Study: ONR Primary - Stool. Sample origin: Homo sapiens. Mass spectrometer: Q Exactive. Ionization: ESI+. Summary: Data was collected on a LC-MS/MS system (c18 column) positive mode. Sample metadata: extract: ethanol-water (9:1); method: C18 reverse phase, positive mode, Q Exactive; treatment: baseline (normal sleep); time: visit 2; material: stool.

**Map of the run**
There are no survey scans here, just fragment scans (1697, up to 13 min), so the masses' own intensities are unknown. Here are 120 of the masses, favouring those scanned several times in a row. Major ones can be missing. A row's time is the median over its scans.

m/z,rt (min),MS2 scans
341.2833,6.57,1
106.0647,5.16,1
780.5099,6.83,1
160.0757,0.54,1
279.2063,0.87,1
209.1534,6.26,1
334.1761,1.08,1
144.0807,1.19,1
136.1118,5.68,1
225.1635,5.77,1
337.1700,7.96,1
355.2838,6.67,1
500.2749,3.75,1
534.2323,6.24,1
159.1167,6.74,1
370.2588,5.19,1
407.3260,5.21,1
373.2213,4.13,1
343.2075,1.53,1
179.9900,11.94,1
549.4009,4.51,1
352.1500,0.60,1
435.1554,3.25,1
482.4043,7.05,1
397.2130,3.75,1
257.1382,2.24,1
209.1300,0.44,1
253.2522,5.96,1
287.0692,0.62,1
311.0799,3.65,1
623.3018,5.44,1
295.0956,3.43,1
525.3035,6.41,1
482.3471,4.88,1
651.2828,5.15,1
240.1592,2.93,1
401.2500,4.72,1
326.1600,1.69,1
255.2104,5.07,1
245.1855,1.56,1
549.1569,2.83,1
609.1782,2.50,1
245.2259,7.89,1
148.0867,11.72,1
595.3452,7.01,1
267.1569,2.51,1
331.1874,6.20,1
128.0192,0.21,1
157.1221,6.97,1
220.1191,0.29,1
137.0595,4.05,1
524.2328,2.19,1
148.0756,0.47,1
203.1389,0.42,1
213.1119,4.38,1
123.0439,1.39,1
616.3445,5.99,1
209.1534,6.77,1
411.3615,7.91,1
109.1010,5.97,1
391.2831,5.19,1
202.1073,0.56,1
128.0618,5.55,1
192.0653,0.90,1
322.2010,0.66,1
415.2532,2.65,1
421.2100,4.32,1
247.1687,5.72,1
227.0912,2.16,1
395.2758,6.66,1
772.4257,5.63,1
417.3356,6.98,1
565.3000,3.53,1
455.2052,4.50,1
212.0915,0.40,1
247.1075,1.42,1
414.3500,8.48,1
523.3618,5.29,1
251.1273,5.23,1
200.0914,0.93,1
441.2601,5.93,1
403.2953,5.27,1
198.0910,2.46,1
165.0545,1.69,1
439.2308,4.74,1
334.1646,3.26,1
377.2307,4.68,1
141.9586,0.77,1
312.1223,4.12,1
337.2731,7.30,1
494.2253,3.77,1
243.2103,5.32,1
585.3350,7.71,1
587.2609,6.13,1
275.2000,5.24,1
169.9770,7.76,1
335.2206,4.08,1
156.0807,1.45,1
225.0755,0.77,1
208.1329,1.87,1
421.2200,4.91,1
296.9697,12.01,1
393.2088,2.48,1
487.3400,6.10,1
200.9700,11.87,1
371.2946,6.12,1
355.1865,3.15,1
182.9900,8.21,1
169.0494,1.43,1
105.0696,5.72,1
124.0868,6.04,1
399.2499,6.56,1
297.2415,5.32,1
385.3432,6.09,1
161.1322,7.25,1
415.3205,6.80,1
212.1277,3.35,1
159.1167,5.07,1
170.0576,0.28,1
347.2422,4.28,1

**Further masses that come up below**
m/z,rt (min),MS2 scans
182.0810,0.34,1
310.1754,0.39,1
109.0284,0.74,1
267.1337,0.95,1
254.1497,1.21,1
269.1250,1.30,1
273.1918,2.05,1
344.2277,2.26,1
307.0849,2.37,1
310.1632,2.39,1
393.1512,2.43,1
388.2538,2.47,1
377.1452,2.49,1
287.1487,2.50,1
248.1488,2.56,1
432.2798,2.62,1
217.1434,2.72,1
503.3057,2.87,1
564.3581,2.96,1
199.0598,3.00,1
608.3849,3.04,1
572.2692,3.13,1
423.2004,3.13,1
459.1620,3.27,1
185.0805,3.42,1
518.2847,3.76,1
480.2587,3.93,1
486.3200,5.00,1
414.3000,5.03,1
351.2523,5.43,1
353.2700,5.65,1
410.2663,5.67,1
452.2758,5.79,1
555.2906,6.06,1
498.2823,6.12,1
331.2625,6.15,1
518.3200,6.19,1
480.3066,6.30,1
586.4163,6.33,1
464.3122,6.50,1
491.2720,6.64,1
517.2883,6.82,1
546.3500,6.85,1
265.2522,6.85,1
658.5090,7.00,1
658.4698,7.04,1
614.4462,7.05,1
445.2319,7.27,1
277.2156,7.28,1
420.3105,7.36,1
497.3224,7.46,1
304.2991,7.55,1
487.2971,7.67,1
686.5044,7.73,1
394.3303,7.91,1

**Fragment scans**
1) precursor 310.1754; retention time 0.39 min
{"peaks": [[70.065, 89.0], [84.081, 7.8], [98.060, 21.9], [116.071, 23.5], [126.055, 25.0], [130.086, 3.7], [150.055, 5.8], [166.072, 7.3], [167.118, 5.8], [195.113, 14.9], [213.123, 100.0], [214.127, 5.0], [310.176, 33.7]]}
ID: [M+H]+ of C15H23N3O4; probably Pro-Pro-Pro, O=C(O)C1CCCN1C(=O)C1CCCN1C(=O)C1CCCN1 or a near isomer.
Assigned peaks: 70.065 C4H8N+; 84.081 C5H10N+; 98.060 C5H8NO+; 116.071 C5H10NO2+; 126.055 C6H8NO2+; 150.055 C8H8NO2+; 167.118 C9H15N2O+; 195.113 C10H15N2O2+; 213.123 C10H17N2O3+ loss of C5H7NO; 310.176 C15H24N3O4+ (precursor)

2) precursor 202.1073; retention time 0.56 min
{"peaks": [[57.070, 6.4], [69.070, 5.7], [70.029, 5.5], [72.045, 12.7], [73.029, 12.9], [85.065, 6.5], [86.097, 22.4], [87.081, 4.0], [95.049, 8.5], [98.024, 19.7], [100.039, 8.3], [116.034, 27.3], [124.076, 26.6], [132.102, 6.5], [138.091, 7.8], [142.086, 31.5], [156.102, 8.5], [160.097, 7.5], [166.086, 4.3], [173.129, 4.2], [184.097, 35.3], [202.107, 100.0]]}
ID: Level 2: pantothenic acid | C9H17NO5 | [M+H-H2O]+ | CC(C)(CO)C(O)C(=O)NCCC(=O)O.
Assigned peaks: 57.070 C4H9+; 69.070 C5H9+; 70.029 C3H4NO+; 72.045 C3H6NO+; 73.029 C3H5O2+; 85.065 C5H9O+; 86.097 C5H12N+; 87.081 C5H11O+; 95.049 C6H7O+; 98.024 C4H4NO2+; 100.039 C4H6NO2+; 116.034 C4H6NO3+ loss of C5H10O; 124.076 C7H10NO+ loss of C2H6O3; 132.102 C6H14NO2+ loss of C3H2O2; 142.086 C7H12NO2+ loss of C2H4O2; 156.102 C8H14NO2+ loss of CH2O2; 160.097 C7H14NO3+ loss of C2H2O; 166.086 C9H12NO2+ loss of 2 H2O; 184.097 C9H14NO3+ loss of H2O; 202.107 C9H16NO4+ (precursor)

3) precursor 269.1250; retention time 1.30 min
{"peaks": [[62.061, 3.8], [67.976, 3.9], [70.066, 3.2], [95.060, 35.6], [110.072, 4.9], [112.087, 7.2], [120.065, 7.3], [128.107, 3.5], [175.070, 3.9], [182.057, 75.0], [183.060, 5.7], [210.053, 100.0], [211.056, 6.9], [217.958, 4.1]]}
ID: Likely Hypaphorine, C[N+](C)(C)C(Cc1c[nH]c2ccccc12)C(=O)O (C14H18N2O2, [M+Na]+). This scan alone may not settle the call.
Possible structures (probability): Hypaphorine, C[N+](C)(C)C(Cc1c[nH]c2ccccc12)C(=O)O as [M+Na]+ 73%; 3-(1H-indol-3-yl)-2-(propylamino)propanoic acid, CCCNC(Cc1c[nH]c2ccccc12)C(=O)O as [M+Na]+ 5%; not listed 22%
Assigned peaks: 95.060 C5H7N2+; 182.057 C10H9NNaO+ loss of C4H9NO; 210.053 C11H9NNaO2+ loss of C3H9N

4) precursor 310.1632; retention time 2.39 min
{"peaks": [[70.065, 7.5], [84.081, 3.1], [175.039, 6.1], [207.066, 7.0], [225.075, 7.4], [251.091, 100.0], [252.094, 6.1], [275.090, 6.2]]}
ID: Sinapine, COc1cc(C=CC(=O)OCC[N+](C)(C)C)cc(OC)c1O; C16H24NO5, [M]+. No standard was run.
Possible structures for C16H24NO5 [M]+ (probability): Sinapine, COc1cc(C=CC(=O)OCC[N+](C)(C)C)cc(OC)c1O 90%; not listed 10%
Assigned peaks: 70.065 C4H8N+; 207.066 C11H11O4+; 225.075 C11H13O5+ loss of C5H11N; 251.091 C13H15O5+ loss of C3H9N

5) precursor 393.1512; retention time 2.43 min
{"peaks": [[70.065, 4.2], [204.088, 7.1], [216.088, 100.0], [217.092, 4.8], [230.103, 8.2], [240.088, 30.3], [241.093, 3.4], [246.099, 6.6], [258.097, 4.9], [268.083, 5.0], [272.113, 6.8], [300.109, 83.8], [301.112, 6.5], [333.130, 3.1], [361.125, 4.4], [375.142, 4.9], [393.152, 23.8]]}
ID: [M+H]+ of C16H20N6O6; best candidate, uncertain: COC(=O)NC(C(=O)OC)C(O)Cc1c(C)nc2n(C)c3nc[nH]c3c(=O)n12.
Possible structures for C16H20N6O6 [M+H]+ (probability): COC(=O)NC(C(=O)OC)C(O)Cc1c(C)nc2n(C)c3nc[nH]c3c(=O)n12 67%; COC(=O)NC(CC(O)c1c(C)nc2n(C)c3nc[nH]c3c(=O)n12)C(=O)OC (in silico) 3%; not listed 30%
Assigned peaks: 70.065 C4H8N+; 204.088 C9H10N5O+; 216.088 C10H10N5O+; 230.103 C11H12N5O+; 240.088 C12H10N5O+; 246.099 C11H12N5O2+; 258.097 C11H16NO6+; 268.083 C13H10N5O2+; 300.109 C14H14N5O3+ loss of C2H7NO3; 361.125 C15H17N6O5+ loss of CH4O; 375.142 C16H19N6O5+ loss of H2O; 393.152 C16H21N6O6+ (precursor)

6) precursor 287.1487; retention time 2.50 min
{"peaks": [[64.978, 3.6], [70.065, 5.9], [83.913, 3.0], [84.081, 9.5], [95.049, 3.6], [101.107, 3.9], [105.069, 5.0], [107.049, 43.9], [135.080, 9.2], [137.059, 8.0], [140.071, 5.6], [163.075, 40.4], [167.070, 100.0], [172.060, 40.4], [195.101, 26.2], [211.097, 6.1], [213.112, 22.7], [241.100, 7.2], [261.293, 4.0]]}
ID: [M+H]+ of C14H22O6; best candidate, uncertain: COc1cc(CCCO)cc(OC)c1OC(CO)CO.
Possible structures for C14H22O6 [M+H]+ (probability): COc1cc(CCCO)cc(OC)c1OC(CO)CO 65%; not listed 35%
Assigned peaks: 105.069 C8H9+; 107.049 C7H7O+; 135.080 C9H11O+; 137.059 C8H9O2+; 167.070 C9H11O3+; 195.101 C11H15O3+ loss of C3H8O3; 211.097 C11H15O4+ loss of C3H8O2; 213.112 C11H17O4+ loss of C3H6O2

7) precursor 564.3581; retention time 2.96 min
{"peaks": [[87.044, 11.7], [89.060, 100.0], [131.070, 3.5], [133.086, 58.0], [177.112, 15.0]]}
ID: Neutral formula C24H50O13 ([M+NH4]+); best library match dodecaethylene glycol, SMILES OCCOCCOCCOCCOCCOCCOCCOCCOCCOCCOCCOCCO.
Assigned peaks: 87.044 C4H7O2+; 89.060 C4H9O2+; 131.070 C6H11O3+; 133.086 C6H13O3+; 177.112 C8H17O4+

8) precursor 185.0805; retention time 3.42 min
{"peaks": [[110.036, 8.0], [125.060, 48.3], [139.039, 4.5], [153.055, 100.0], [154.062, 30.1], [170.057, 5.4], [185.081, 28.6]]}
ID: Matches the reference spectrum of 3,4,5-Trimethoxyphenol. Formula C9H12O4, ion [M+H]+, structure COc1cc(O)cc(OC)c1OC.
Assigned peaks: 125.060 C7H9O2+ loss of C2H4O2; 139.039 C7H7O3+ loss of C2H6O; 153.055 C8H9O3+ loss of CH4O; 154.062 C8H10O3+•; 185.081 C9H13O4+ (precursor)

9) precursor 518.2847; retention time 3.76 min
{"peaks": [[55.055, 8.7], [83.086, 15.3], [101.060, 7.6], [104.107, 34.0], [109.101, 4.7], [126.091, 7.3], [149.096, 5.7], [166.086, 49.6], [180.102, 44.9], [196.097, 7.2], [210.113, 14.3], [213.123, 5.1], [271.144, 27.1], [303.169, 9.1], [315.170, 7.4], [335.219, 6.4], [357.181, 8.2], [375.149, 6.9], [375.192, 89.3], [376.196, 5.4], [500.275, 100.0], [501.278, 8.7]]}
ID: Likely the lipid PC 15:0 (C23H46NO8P, [M+Na]+). This ion alone may not settle the call.
Assigned peaks: 55.055 C4H7+; 83.086 C6H11+; 101.060 C5H9O2+; 104.107 C5H14NO+; 109.101 C8H13+; 126.091 C7H12NO+; 149.096 C10H13O+; 166.086 C9H12NO2+; 180.102 C10H14NO2+; 196.097 C10H14NO3+; 210.113 C11H16NO3+; 271.144 C12H25NaO3P+; 303.169 C13H29NaO4P+; 315.170 C14H29NaO4P+; 335.219 C18H32NaO4+; 357.181 C16H31NaO5P+; 500.275 C23H44NNaO7P+ loss of H2O

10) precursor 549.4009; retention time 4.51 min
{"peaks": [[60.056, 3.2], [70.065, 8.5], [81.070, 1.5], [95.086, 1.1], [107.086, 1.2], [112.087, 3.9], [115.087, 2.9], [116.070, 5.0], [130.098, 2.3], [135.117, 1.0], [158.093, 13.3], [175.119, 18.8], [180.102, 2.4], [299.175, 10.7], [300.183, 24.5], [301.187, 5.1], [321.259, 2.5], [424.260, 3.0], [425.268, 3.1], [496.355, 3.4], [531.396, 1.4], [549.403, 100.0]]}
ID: [M+H]+ of C30H52N4O5; probably Arg-UDCA, CC(CCC(=O)NC(CCCNC(=N)N)C(=O)O)C1CCC2C3C(O)CC4CC(O)CCC4(C)C3CCC12C or a near isomer. Likely class: Steroids and steroid derivatives.
Assigned peaks: 70.065 C4H8N+; 81.070 C6H9+; 95.086 C7H11+; 107.086 C8H11+; 112.087 C5H10N3+; 115.087 C5H11N2O+; 116.070 C5H10NO2+; 130.098 C5H12N3O+; 135.117 C10H15+; 158.093 C6H12N3O2+; 175.119 C6H15N4O2+; 180.102 C10H14NO2+; 299.175 C18H23N2O2+; 300.183 C18H24N2O2+•; 496.355 C30H46N3O3+ loss of 2 H2O + NH3; 549.403 C30H53N4O5+ (precursor)

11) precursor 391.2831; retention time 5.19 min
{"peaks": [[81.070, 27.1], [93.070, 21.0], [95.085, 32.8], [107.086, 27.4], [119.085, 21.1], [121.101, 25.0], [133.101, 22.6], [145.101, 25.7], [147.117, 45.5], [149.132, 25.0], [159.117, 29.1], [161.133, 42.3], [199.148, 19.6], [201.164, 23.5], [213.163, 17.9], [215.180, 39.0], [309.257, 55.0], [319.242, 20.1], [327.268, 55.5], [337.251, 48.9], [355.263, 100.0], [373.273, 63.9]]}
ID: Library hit: 12-Ketolithocholic acid; C24H38O4; [M+H]+; CC(CCC(=O)O)C1CCC2C3CCC4CC(O)CCC4(C)C3CC(=O)C12C.
Assigned peaks: 81.070 C6H9+; 93.070 C7H9+; 95.085 C7H11+; 107.086 C8H11+; 119.085 C9H11+; 121.101 C9H13+; 133.101 C10H13+; 145.101 C11H13+; 147.117 C11H15+; 149.132 C11H17+; 159.117 C12H15+; 161.133 C12H17+; 199.148 C15H19+; 201.164 C15H21+; 213.163 C16H21+; 215.180 C16H23+; 309.257 C23H33+; 319.242 C24H31+; 327.268 C23H35O+ loss of CH2O2 + H2O; 337.251 C24H33O+ loss of 3 H2O; 355.263 C24H35O2+ loss of 2 H2O; 373.273 C24H37O3+ loss of H2O

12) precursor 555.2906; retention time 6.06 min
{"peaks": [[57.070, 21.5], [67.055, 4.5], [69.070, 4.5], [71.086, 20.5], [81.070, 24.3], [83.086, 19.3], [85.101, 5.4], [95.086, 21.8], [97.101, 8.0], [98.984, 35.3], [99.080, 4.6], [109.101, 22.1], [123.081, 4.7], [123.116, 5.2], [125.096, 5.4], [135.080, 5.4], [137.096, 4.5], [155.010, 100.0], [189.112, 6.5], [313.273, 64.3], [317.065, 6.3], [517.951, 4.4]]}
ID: Likely the lipid LPI 16:0 (C25H49O12P, [M+H-H2O]+).
Assigned peaks: 57.070 C4H9+; 67.055 C5H7+; 69.070 C5H9+; 71.086 C5H11+; 81.070 C6H9+; 83.086 C6H11+; 85.101 C6H13+; 95.086 C7H11+; 97.101 C7H13+; 98.984 H4O4P+; 99.080 C6H11O+; 109.101 C8H13+; 123.081 C8H11O+; 123.116 C9H15+; 125.096 C8H13O+; 135.080 C9H11O+; 137.096 C9H13O+; 155.010 C3H8O5P+; 189.112 C9H17O4+; 313.273 C19H37O3+

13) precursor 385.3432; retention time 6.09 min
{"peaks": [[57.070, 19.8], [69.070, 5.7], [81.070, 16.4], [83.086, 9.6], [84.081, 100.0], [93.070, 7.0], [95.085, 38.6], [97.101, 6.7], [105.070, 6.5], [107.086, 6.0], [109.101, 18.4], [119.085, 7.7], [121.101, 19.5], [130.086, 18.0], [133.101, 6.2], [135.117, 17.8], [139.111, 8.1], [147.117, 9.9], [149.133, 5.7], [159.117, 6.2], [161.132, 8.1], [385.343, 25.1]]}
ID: [M+H]+ of C22H44N2O3; a weak lead is Lys-C16:0, CCCCCCCCCCCCCCCC(=O)NC(CCCCN)C(=O)O or something close to it.
Assigned peaks: 57.070 C4H9+; 69.070 C5H9+; 81.070 C6H9+; 83.086 C6H11+; 84.081 C5H10N+; 93.070 C7H9+; 95.085 C7H11+; 97.101 C7H13+; 105.070 C8H9+; 107.086 C8H11+; 109.101 C8H13+; 119.085 C9H11+; 121.101 C9H13+; 130.086 C6H12NO2+; 133.101 C10H13+; 135.117 C10H15+; 139.111 C9H15O+; 147.117 C11H15+; 149.133 C11H17+; 159.117 C12H15+; 161.132 C12H17+; 385.343 C22H45N2O3+ (precursor)

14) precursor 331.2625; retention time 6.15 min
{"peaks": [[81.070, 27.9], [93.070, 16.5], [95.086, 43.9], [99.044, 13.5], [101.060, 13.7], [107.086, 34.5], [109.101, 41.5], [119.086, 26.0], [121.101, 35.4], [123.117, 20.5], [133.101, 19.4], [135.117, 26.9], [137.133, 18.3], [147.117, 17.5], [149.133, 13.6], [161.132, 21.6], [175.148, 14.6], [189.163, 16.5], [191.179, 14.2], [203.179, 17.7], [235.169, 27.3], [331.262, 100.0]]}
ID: Tentatively the lipid FA 22:4;O (C22H36O3, [M+H-H2O]+).
Assigned peaks: 81.070 C6H9+; 93.070 C7H9+; 95.086 C7H11+; 99.044 C5H7O2+; 101.060 C5H9O2+; 107.086 C8H11+; 109.101 C8H13+; 119.086 C9H11+; 121.101 C9H13+; 123.117 C9H15+; 133.101 C10H13+; 135.117 C10H15+; 137.133 C10H17+; 147.117 C11H15+; 149.133 C11H17+; 161.132 C12H17+; 175.148 C13H19+; 189.163 C14H21+; 191.179 C14H23+; 203.179 C15H23+; 235.169 C15H23O2+ loss of C7H12; 331.262 C22H35O2+ (precursor)

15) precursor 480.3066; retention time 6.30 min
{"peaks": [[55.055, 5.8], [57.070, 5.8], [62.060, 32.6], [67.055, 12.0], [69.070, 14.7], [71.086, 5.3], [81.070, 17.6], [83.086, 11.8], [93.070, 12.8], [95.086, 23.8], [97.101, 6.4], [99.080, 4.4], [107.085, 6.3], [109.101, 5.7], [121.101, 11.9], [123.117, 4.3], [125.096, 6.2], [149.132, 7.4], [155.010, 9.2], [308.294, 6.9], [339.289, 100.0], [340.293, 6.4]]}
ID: Lipid: LPE 18:1 (C23H46NO7P, [M+H]+). The chain is known only by its carbons and double bonds.
Assigned peaks: 55.055 C4H7+; 57.070 C4H9+; 62.060 C2H8NO+; 67.055 C5H7+; 69.070 C5H9+; 71.086 C5H11+; 81.070 C6H9+; 83.086 C6H11+; 93.070 C7H9+; 95.086 C7H11+; 97.101 C7H13+; 99.080 C6H11O+; 107.085 C8H11+; 109.101 C8H13+; 121.101 C9H13+; 123.117 C9H15+; 125.096 C8H13O+; 149.132 C11H17+; 155.010 C3H8O5P+; 308.294 C20H38NO+; 339.289 C21H39O3+

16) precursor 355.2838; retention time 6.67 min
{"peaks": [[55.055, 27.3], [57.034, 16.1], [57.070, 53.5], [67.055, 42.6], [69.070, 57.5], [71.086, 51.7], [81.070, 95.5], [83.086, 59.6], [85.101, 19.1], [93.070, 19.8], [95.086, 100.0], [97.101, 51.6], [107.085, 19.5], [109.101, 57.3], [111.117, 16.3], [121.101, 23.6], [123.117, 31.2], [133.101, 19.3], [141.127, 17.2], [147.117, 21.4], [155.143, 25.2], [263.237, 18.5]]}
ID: C21H38O4, [M+H]+: MG 18:2 or an isomer (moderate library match).
Assigned peaks: 81.070 C6H9+; 83.086 C6H11+; 85.101 C6H13+; 93.070 C7H9+; 95.086 C7H11+; 97.101 C7H13+; 107.085 C8H11+; 109.101 C8H13+; 111.117 C8H15+; 121.101 C9H13+; 123.117 C9H15+; 133.101 C10H13+; 147.117 C11H15+; 263.237 C18H31O+ loss of C3H8O3

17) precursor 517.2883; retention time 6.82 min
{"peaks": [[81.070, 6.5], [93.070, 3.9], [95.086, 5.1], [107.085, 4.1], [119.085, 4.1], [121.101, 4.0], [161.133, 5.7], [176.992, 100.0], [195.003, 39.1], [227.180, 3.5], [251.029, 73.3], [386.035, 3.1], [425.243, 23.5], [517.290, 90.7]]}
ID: Tentatively the lipid LPG O-18:2 (C24H47O8P, [M+Na]+).
Assigned peaks: 81.070 C6H9+; 95.086 C7H11+; 107.085 C8H11+; 119.085 C9H11+; 161.133 C12H17+; 176.992 C3H7NaO5P+; 195.003 C3H9NaO6P+; 251.029 C6H13NaO7P+; 425.243 C21H39NaO5P+ loss of C3H8O3; 517.290 C24H47NaO8P+ (precursor)

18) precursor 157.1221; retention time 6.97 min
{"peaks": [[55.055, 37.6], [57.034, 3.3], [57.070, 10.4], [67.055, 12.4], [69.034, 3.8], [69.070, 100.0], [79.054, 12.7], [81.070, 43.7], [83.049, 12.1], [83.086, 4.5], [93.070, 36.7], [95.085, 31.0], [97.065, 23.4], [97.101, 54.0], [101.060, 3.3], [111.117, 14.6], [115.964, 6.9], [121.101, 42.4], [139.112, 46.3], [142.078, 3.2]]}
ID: [M+H]+ of C9H16O2; a weak lead is Delta-nonalactone, CCCCC1CCCC(=O)O1 or something close to it.
Possible structures for C9H16O2 [M+H]+ (probability): Delta-nonalactone, CCCCC1CCCC(=O)O1 24%; -Nonanolactone, CCCCCC1CCC(=O)O1 14%; 3-Methyl-4-octanolide, CCCCC1OC(=O)CC1C 5%; 4-Hydroxynonenal, CCCCCC(O)C=CC=O 3%; not listed 54%
Assigned peaks: 55.055 C4H7+; 57.070 C4H9+; 67.055 C5H7+ loss of C4H10O2; 69.070 C5H9+ loss of C4H8O2; 79.054 C6H7+; 81.070 C6H9+ loss of C3H8O2; 83.049 C5H7O+ loss of C4H10O; 83.086 C6H11+ loss of C3H6O2; 93.070 C7H9+; 95.085 C7H11+ loss of C2H6O2; 97.065 C6H9O+ loss of C3H8O; 97.101 C7H13+ loss of C2H4O2; 111.117 C8H15+ loss of CH2O2; 121.101 C9H13+ loss of 2 H2O; 139.112 C9H15O+ loss of H2O

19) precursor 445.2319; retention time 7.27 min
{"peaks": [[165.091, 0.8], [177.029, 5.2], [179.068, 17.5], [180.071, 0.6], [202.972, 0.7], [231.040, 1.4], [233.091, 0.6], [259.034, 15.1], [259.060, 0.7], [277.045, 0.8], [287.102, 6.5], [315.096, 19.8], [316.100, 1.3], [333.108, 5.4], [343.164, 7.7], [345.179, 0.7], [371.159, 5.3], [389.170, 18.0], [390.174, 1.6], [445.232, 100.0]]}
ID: [M+Na]+ of C20H39O7P; best candidate, uncertain: dibutyl 2-dibutoxyphosphorylbutanedioate, CCCCOC(=O)CC(C(=O)OCCCC)P(=O)(OCCCC)OCCCC. Likely class: Organic phosphonic acids and derivatives.
Possible structures for C20H39O7P [M+Na]+ (probability): dibutyl 2-dibutoxyphosphorylbutanedioate, CCCCOC(=O)CC(C(=O)OCCCC)P(=O)(OCCCC)OCCCC 54%; CC(C)COC(=O)CC(C(=O)OCC(C)C)P(=O)(OCC(C)C)OCC(C)C (in silico) 6%; not listed 40%
Assigned peaks: 165.091 C10H13O2+; 177.029 C4H11NaO4P+; 179.068 C8H12NaO3+; 231.040 C7H13NaO5P+; 259.034 C8H13NaO6P+; 287.102 C11H21NaO5P+; 315.096 C12H21NaO6P+; 333.108 C12H23NaO7P+; 343.164 C15H29NaO5P+; 371.159 C16H29NaO6P+ loss of C4H10O; 389.170 C16H31NaO7P+ loss of C4H8; 445.232 C20H39NaO7P+ (precursor)

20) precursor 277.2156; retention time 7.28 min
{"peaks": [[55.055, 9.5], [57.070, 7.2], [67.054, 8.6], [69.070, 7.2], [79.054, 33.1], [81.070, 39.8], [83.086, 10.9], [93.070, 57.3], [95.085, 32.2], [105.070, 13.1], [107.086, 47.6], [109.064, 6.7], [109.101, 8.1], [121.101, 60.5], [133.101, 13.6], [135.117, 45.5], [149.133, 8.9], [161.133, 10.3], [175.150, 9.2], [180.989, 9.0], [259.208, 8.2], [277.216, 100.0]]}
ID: [M+H-H2O]+ of FA 18:3;O, C18H30O3; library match, given at the level the spectrum supports.
Assigned peaks: 55.055 C4H7+; 57.070 C4H9+; 67.054 C5H7+; 69.070 C5H9+; 79.054 C6H7+; 81.070 C6H9+; 83.086 C6H11+; 93.070 C7H9+; 95.085 C7H11+; 105.070 C8H9+; 107.086 C8H11+; 109.064 C7H9O+; 109.101 C8H13+; 121.101 C9H13+; 133.101 C10H13+; 135.117 C10H15+; 149.133 C11H17+; 161.133 C12H17+; 277.216 C18H29O2+ (precursor)

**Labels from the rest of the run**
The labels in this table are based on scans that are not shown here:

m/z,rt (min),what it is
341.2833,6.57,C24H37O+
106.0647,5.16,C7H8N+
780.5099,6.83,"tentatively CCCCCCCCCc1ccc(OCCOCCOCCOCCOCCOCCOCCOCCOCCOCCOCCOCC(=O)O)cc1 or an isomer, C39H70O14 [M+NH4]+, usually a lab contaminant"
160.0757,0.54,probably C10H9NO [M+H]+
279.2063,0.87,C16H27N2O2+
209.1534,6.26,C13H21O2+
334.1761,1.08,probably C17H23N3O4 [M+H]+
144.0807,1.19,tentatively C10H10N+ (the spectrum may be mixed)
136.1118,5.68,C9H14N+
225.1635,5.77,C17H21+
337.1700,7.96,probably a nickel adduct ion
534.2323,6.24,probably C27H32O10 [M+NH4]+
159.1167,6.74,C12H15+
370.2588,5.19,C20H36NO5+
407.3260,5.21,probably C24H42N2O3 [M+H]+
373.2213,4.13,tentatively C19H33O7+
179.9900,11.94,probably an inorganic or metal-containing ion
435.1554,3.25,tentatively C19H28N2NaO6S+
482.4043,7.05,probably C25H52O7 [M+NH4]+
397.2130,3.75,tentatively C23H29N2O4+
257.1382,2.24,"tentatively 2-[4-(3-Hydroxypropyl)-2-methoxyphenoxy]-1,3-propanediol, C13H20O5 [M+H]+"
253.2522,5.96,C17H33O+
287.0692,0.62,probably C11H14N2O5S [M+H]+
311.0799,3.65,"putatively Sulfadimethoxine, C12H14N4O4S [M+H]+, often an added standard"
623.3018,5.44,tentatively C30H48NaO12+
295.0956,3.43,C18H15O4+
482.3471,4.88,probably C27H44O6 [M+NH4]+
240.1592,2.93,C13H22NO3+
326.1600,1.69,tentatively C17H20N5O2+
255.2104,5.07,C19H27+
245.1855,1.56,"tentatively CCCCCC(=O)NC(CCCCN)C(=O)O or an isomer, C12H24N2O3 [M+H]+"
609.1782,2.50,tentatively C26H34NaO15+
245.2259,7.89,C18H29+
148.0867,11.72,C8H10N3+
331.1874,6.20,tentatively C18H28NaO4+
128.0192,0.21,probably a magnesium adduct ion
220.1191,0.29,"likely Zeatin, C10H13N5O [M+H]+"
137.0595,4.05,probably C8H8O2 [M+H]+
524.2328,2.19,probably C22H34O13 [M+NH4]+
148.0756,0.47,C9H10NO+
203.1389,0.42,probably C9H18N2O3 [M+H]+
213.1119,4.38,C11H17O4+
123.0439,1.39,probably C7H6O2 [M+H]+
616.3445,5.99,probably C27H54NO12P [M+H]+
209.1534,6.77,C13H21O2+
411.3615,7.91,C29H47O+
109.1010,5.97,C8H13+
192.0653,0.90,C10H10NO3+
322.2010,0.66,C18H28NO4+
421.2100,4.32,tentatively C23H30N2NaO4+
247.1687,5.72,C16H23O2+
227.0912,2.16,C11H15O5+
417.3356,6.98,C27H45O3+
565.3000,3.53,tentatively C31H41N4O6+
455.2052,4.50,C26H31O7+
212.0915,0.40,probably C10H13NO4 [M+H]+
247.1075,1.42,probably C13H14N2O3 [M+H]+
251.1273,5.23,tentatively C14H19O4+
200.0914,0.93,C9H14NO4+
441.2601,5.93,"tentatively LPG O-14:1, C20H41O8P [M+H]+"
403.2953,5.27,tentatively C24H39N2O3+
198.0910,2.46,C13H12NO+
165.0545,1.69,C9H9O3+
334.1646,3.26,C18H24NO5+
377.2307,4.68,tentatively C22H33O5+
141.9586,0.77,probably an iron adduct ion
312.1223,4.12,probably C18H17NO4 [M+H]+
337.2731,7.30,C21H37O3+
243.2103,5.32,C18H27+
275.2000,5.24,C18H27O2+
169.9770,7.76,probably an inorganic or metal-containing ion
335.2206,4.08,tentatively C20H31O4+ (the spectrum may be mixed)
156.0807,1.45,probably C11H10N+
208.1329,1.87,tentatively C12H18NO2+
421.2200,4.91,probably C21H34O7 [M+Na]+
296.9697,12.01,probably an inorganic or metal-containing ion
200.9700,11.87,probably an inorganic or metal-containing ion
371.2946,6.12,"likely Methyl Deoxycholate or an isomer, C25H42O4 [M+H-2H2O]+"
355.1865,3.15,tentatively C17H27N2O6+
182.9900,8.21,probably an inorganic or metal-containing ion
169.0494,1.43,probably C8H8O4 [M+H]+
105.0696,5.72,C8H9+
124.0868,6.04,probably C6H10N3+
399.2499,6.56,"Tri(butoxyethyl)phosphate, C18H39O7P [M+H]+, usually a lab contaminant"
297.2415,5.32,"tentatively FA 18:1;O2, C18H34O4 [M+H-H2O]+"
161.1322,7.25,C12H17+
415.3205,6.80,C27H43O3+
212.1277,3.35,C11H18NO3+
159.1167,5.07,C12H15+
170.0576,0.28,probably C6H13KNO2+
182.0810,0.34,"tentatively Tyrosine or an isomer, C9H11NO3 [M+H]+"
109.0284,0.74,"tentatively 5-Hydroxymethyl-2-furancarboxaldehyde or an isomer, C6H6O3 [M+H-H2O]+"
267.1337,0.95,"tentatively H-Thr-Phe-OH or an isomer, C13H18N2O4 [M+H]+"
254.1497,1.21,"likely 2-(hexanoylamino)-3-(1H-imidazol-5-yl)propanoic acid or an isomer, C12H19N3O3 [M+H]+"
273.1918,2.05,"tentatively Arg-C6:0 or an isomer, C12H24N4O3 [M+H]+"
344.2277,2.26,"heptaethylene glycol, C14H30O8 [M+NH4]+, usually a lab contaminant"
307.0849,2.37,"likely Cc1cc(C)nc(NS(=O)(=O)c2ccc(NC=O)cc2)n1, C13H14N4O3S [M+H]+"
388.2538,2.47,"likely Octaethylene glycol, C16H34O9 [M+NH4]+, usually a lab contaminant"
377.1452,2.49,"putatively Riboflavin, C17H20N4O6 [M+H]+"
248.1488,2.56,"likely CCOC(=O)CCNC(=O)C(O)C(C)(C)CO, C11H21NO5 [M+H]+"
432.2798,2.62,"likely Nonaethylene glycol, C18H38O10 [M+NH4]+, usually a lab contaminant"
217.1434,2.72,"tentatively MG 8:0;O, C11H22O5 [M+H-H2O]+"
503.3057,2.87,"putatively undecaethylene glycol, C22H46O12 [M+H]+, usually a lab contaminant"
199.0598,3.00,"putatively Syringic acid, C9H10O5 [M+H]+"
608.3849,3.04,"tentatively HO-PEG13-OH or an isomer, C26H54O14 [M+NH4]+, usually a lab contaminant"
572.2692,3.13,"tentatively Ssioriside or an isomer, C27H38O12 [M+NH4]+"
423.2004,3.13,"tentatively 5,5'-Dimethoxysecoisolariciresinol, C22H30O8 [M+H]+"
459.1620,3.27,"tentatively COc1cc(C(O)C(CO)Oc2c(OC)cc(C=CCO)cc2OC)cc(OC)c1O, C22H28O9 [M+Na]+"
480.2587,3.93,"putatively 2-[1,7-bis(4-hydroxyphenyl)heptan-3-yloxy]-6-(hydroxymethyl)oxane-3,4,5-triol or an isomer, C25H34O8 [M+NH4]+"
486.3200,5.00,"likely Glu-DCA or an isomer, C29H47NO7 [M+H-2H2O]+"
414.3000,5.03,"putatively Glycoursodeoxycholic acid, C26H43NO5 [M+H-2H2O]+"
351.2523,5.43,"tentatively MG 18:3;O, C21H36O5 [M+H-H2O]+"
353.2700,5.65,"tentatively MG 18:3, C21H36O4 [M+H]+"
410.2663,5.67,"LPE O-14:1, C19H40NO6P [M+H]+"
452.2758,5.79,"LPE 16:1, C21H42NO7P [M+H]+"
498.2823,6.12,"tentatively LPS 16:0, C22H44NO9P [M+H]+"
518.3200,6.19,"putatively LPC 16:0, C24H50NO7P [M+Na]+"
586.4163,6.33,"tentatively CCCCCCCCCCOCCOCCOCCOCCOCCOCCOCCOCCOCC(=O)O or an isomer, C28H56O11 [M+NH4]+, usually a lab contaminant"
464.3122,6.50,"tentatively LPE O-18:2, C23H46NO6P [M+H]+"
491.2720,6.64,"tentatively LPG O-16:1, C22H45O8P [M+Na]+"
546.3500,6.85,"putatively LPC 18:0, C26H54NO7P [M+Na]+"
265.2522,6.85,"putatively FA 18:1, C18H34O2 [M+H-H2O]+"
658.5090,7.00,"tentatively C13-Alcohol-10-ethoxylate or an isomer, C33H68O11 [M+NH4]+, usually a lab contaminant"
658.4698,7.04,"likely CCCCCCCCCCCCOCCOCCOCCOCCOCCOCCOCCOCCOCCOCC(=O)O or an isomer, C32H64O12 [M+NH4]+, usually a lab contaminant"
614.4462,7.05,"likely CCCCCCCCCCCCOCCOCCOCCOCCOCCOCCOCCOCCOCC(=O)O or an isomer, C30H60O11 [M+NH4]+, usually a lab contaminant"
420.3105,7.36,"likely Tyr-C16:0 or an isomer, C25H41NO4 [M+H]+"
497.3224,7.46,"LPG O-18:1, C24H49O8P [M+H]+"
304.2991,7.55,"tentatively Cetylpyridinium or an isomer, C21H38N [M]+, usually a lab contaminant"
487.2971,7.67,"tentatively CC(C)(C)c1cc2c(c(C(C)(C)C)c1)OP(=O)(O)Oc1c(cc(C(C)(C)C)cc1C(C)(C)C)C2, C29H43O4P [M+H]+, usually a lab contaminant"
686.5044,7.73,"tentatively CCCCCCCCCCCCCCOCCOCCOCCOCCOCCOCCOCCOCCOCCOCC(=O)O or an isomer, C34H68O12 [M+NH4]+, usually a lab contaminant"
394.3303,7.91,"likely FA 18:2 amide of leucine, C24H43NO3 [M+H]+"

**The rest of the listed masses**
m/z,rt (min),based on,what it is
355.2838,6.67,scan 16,"tentatively MG 18:2 or an isomer, C21H38O4 [M+H]+"
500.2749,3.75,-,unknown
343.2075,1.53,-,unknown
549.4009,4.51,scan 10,"likely Arg-UDCA or an isomer, C30H52N4O5 [M+H]+"
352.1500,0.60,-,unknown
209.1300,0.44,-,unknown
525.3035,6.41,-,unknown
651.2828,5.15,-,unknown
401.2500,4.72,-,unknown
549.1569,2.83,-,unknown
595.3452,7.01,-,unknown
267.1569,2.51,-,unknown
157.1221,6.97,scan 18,"tentatively Delta-nonalactone or an isomer, C9H16O2 [M+H]+"
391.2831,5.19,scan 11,"putatively 12-Ketolithocholic acid, C24H38O4 [M+H]+"
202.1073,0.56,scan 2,"putatively pantothenic acid, C9H17NO5 [M+H-H2O]+"
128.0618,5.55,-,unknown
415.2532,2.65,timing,"probably [M+H]+ of the molecule that gives 432.2798 (likely Nonaethylene glycol), usually a lab contaminant"
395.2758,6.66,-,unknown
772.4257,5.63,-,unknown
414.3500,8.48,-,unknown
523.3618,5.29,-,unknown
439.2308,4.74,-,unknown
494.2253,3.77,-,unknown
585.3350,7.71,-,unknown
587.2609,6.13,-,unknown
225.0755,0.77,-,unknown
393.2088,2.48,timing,"probably [M+Na]+ of the molecule that gives 388.2538 (likely Octaethylene glycol), usually a lab contaminant"
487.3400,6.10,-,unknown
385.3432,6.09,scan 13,"tentatively Lys-C16:0 or an isomer, C22H44N2O3 [M+H]+"
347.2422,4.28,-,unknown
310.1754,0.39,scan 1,"likely Pro-Pro-Pro or an isomer, C15H23N3O4 [M+H]+"
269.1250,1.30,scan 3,"likely Hypaphorine, C14H18N2O2 [M+Na]+"
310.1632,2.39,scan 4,"Sinapine, C16H24NO5 [M]+"
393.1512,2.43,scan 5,"tentatively COC(=O)NC(C(=O)OC)C(O)Cc1c(C)nc2n(C)c3nc[nH]c3c(=O)n12, C16H20N6O6 [M+H]+"
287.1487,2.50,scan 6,"tentatively COc1cc(CCCO)cc(OC)c1OC(CO)CO, C14H22O6 [M+H]+"
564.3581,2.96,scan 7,"putatively dodecaethylene glycol, C24H50O13 [M+NH4]+, usually a lab contaminant"
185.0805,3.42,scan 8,"putatively 3,4,5-Trimethoxyphenol, C9H12O4 [M+H]+"
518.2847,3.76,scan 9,"likely PC 15:0, C23H46NO8P [M+Na]+"
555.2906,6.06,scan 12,"likely LPI 16:0, C25H49O12P [M+H-H2O]+"
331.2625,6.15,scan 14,"tentatively FA 22:4;O, C22H36O3 [M+H-H2O]+"
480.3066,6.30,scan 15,"LPE 18:1, C23H46NO7P [M+H]+"
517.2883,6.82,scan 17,"tentatively LPG O-18:2, C24H47O8P [M+Na]+"
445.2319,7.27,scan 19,"tentatively dibutyl 2-dibutoxyphosphorylbutanedioate, C20H39O7P [M+Na]+, usually a lab contaminant"
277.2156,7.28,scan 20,"putatively FA 18:3;O, C18H30O3 [M+H-H2O]+"

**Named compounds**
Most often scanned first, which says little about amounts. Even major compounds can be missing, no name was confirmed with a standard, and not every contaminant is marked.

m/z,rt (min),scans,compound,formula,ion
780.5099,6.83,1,"tentatively CCCCCCCCCc1ccc(OCCOCCOCCOCCOCCOCCOCCOCCOCCOCCOCCOCC(=O)O)cc1 or an isomer, usually a lab contaminant",C39H70O14,[M+NH4]+
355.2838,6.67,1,tentatively MG 18:2 or an isomer,C21H38O4,[M+H]+
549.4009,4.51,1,likely Arg-UDCA or an isomer,C30H52N4O5,[M+H]+
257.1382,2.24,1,"tentatively 2-[4-(3-Hydroxypropyl)-2-methoxyphenoxy]-1,3-propanediol",C13H20O5,[M+H]+
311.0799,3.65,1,"putatively Sulfadimethoxine, often an added standard",C12H14N4O4S,[M+H]+
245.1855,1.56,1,tentatively CCCCCC(=O)NC(CCCCN)C(=O)O or an isomer,C12H24N2O3,[M+H]+
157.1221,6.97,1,tentatively Delta-nonalactone or an isomer,C9H16O2,[M+H]+
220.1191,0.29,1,likely Zeatin,C10H13N5O,[M+H]+
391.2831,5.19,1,putatively 12-Ketolithocholic acid,C24H38O4,[M+H]+
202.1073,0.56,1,putatively pantothenic acid,C9H17NO5,[M+H-H2O]+
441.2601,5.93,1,tentatively LPG O-14:1,C20H41O8P,[M+H]+
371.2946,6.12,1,likely Methyl Deoxycholate or an isomer,C25H42O4,[M+H-2H2O]+
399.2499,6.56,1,"Tri(butoxyethyl)phosphate, usually a lab contaminant",C18H39O7P,[M+H]+
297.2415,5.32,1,tentatively FA 18:1;O2,C18H34O4,[M+H-H2O]+
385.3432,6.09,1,tentatively Lys-C16:0 or an isomer,C22H44N2O3,[M+H]+
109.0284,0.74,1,tentatively 5-Hydroxymethyl-2-furancarboxaldehyde or an isomer,C6H6O3,[M+H-H2O]+
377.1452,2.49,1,putatively Riboflavin,C17H20N4O6,[M+H]+
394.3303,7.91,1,likely FA 18:2 amide of leucine,C24H43NO3,[M+H]+
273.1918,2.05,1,tentatively Arg-C6:0 or an isomer,C12H24N4O3,[M+H]+
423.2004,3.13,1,"tentatively 5,5'-Dimethoxysecoisolariciresinol",C22H30O8,[M+H]+
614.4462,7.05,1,"likely CCCCCCCCCCCCOCCOCCOCCOCCOCCOCCOCCOCCOCC(=O)O or an isomer, usually a lab contaminant",C30H60O11,[M+NH4]+
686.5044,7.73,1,"tentatively CCCCCCCCCCCCCCOCCOCCOCCOCCOCCOCCOCCOCCOCCOCC(=O)O or an isomer, usually a lab contaminant",C34H68O12,[M+NH4]+
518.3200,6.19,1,putatively LPC 16:0,C24H50NO7P,[M+Na]+
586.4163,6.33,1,"tentatively CCCCCCCCCCOCCOCCOCCOCCOCCOCCOCCOCCOCC(=O)O or an isomer, usually a lab contaminant",C28H56O11,[M+NH4]+
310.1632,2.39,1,Sinapine,C16H24NO5,[M]+
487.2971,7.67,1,"tentatively CC(C)(C)c1cc2c(c(C(C)(C)C)c1)OP(=O)(O)Oc1c(cc(C(C)(C)C)cc1C(C)(C)C)C2, usually a lab contaminant",C29H43O4P,[M+H]+
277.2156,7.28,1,putatively FA 18:3;O,C18H30O3,[M+H-H2O]+
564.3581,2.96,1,"putatively dodecaethylene glycol, usually a lab contaminant",C24H50O13,[M+NH4]+
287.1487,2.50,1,tentatively COc1cc(CCCO)cc(OC)c1OC(CO)CO,C14H22O6,[M+H]+
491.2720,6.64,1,tentatively LPG O-16:1,C22H45O8P,[M+Na]+
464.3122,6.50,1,tentatively LPE O-18:2,C23H46NO6P,[M+H]+
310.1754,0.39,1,likely Pro-Pro-Pro or an isomer,C15H23N3O4,[M+H]+
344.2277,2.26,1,"heptaethylene glycol, usually a lab contaminant",C14H30O8,[M+NH4]+
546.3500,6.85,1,putatively LPC 18:0,C26H54NO7P,[M+Na]+
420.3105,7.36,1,likely Tyr-C16:0 or an isomer,C25H41NO4,[M+H]+
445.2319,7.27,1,"tentatively dibutyl 2-dibutoxyphosphorylbutanedioate, usually a lab contaminant",C20H39O7P,[M+Na]+
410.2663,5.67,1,LPE O-14:1,C19H40NO6P,[M+H]+
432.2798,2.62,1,"likely Nonaethylene glycol, usually a lab contaminant",C18H38O10,[M+NH4]+
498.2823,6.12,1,tentatively LPS 16:0,C22H44NO9P,[M+H]+
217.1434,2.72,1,tentatively MG 8:0;O,C11H22O5,[M+H-H2O]+
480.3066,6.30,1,LPE 18:1,C23H46NO7P,[M+H]+
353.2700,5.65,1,tentatively MG 18:3,C21H36O4,[M+H]+
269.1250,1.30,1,likely Hypaphorine,C14H18N2O2,[M+Na]+
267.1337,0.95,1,tentatively H-Thr-Phe-OH or an isomer,C13H18N2O4,[M+H]+
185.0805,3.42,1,"putatively 3,4,5-Trimethoxyphenol",C9H12O4,[M+H]+
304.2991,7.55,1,"tentatively Cetylpyridinium or an isomer, usually a lab contaminant",C21H38N,[M]+
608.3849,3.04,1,"tentatively HO-PEG13-OH or an isomer, usually a lab contaminant",C26H54O14,[M+NH4]+
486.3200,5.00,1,likely Glu-DCA or an isomer,C29H47NO7,[M+H-2H2O]+
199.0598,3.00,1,putatively Syringic acid,C9H10O5,[M+H]+
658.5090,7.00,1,"tentatively C13-Alcohol-10-ethoxylate or an isomer, usually a lab contaminant",C33H68O11,[M+NH4]+
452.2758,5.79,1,LPE 16:1,C21H42NO7P,[M+H]+
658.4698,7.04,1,"likely CCCCCCCCCCCCOCCOCCOCCOCCOCCOCCOCCOCCOCCOCC(=O)O or an isomer, usually a lab contaminant",C32H64O12,[M+NH4]+
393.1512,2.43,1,tentatively COC(=O)NC(C(=O)OC)C(O)Cc1c(C)nc2n(C)c3nc[nH]c3c(=O)n12,C16H20N6O6,[M+H]+
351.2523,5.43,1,tentatively MG 18:3;O,C21H36O5,[M+H-H2O]+
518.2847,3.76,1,likely PC 15:0,C23H46NO8P,[M+Na]+
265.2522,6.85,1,putatively FA 18:1,C18H34O2,[M+H-H2O]+
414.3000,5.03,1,putatively Glycoursodeoxycholic acid,C26H43NO5,[M+H-2H2O]+
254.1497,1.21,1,likely 2-(hexanoylamino)-3-(1H-imidazol-5-yl)propanoic acid or an isomer,C12H19N3O3,[M+H]+
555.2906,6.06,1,likely LPI 16:0,C25H49O12P,[M+H-H2O]+
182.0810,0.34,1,tentatively Tyrosine or an isomer,C9H11NO3,[M+H]+
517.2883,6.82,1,tentatively LPG O-18:2,C24H47O8P,[M+Na]+
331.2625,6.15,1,tentatively FA 22:4;O,C22H36O3,[M+H-H2O]+
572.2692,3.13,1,tentatively Ssioriside or an isomer,C27H38O12,[M+NH4]+
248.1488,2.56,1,likely CCOC(=O)CCNC(=O)C(O)C(C)(C)CO,C11H21NO5,[M+H]+
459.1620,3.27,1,tentatively COc1cc(C(O)C(CO)Oc2c(OC)cc(C=CCO)cc2OC)cc(OC)c1O,C22H28O9,[M+Na]+
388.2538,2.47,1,"likely Octaethylene glycol, usually a lab contaminant",C16H34O9,[M+NH4]+
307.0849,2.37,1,likely Cc1cc(C)nc(NS(=O)(=O)c2ccc(NC=O)cc2)n1,C13H14N4O3S,[M+H]+
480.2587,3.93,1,"putatively 2-[1,7-bis(4-hydroxyphenyl)heptan-3-yloxy]-6-(hydroxymethyl)oxane-3,4,5-triol or an isomer",C25H34O8,[M+NH4]+
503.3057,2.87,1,"putatively undecaethylene glycol, usually a lab contaminant",C22H46O12,[M+H]+
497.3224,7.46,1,LPG O-18:1,C24H49O8P,[M+H]+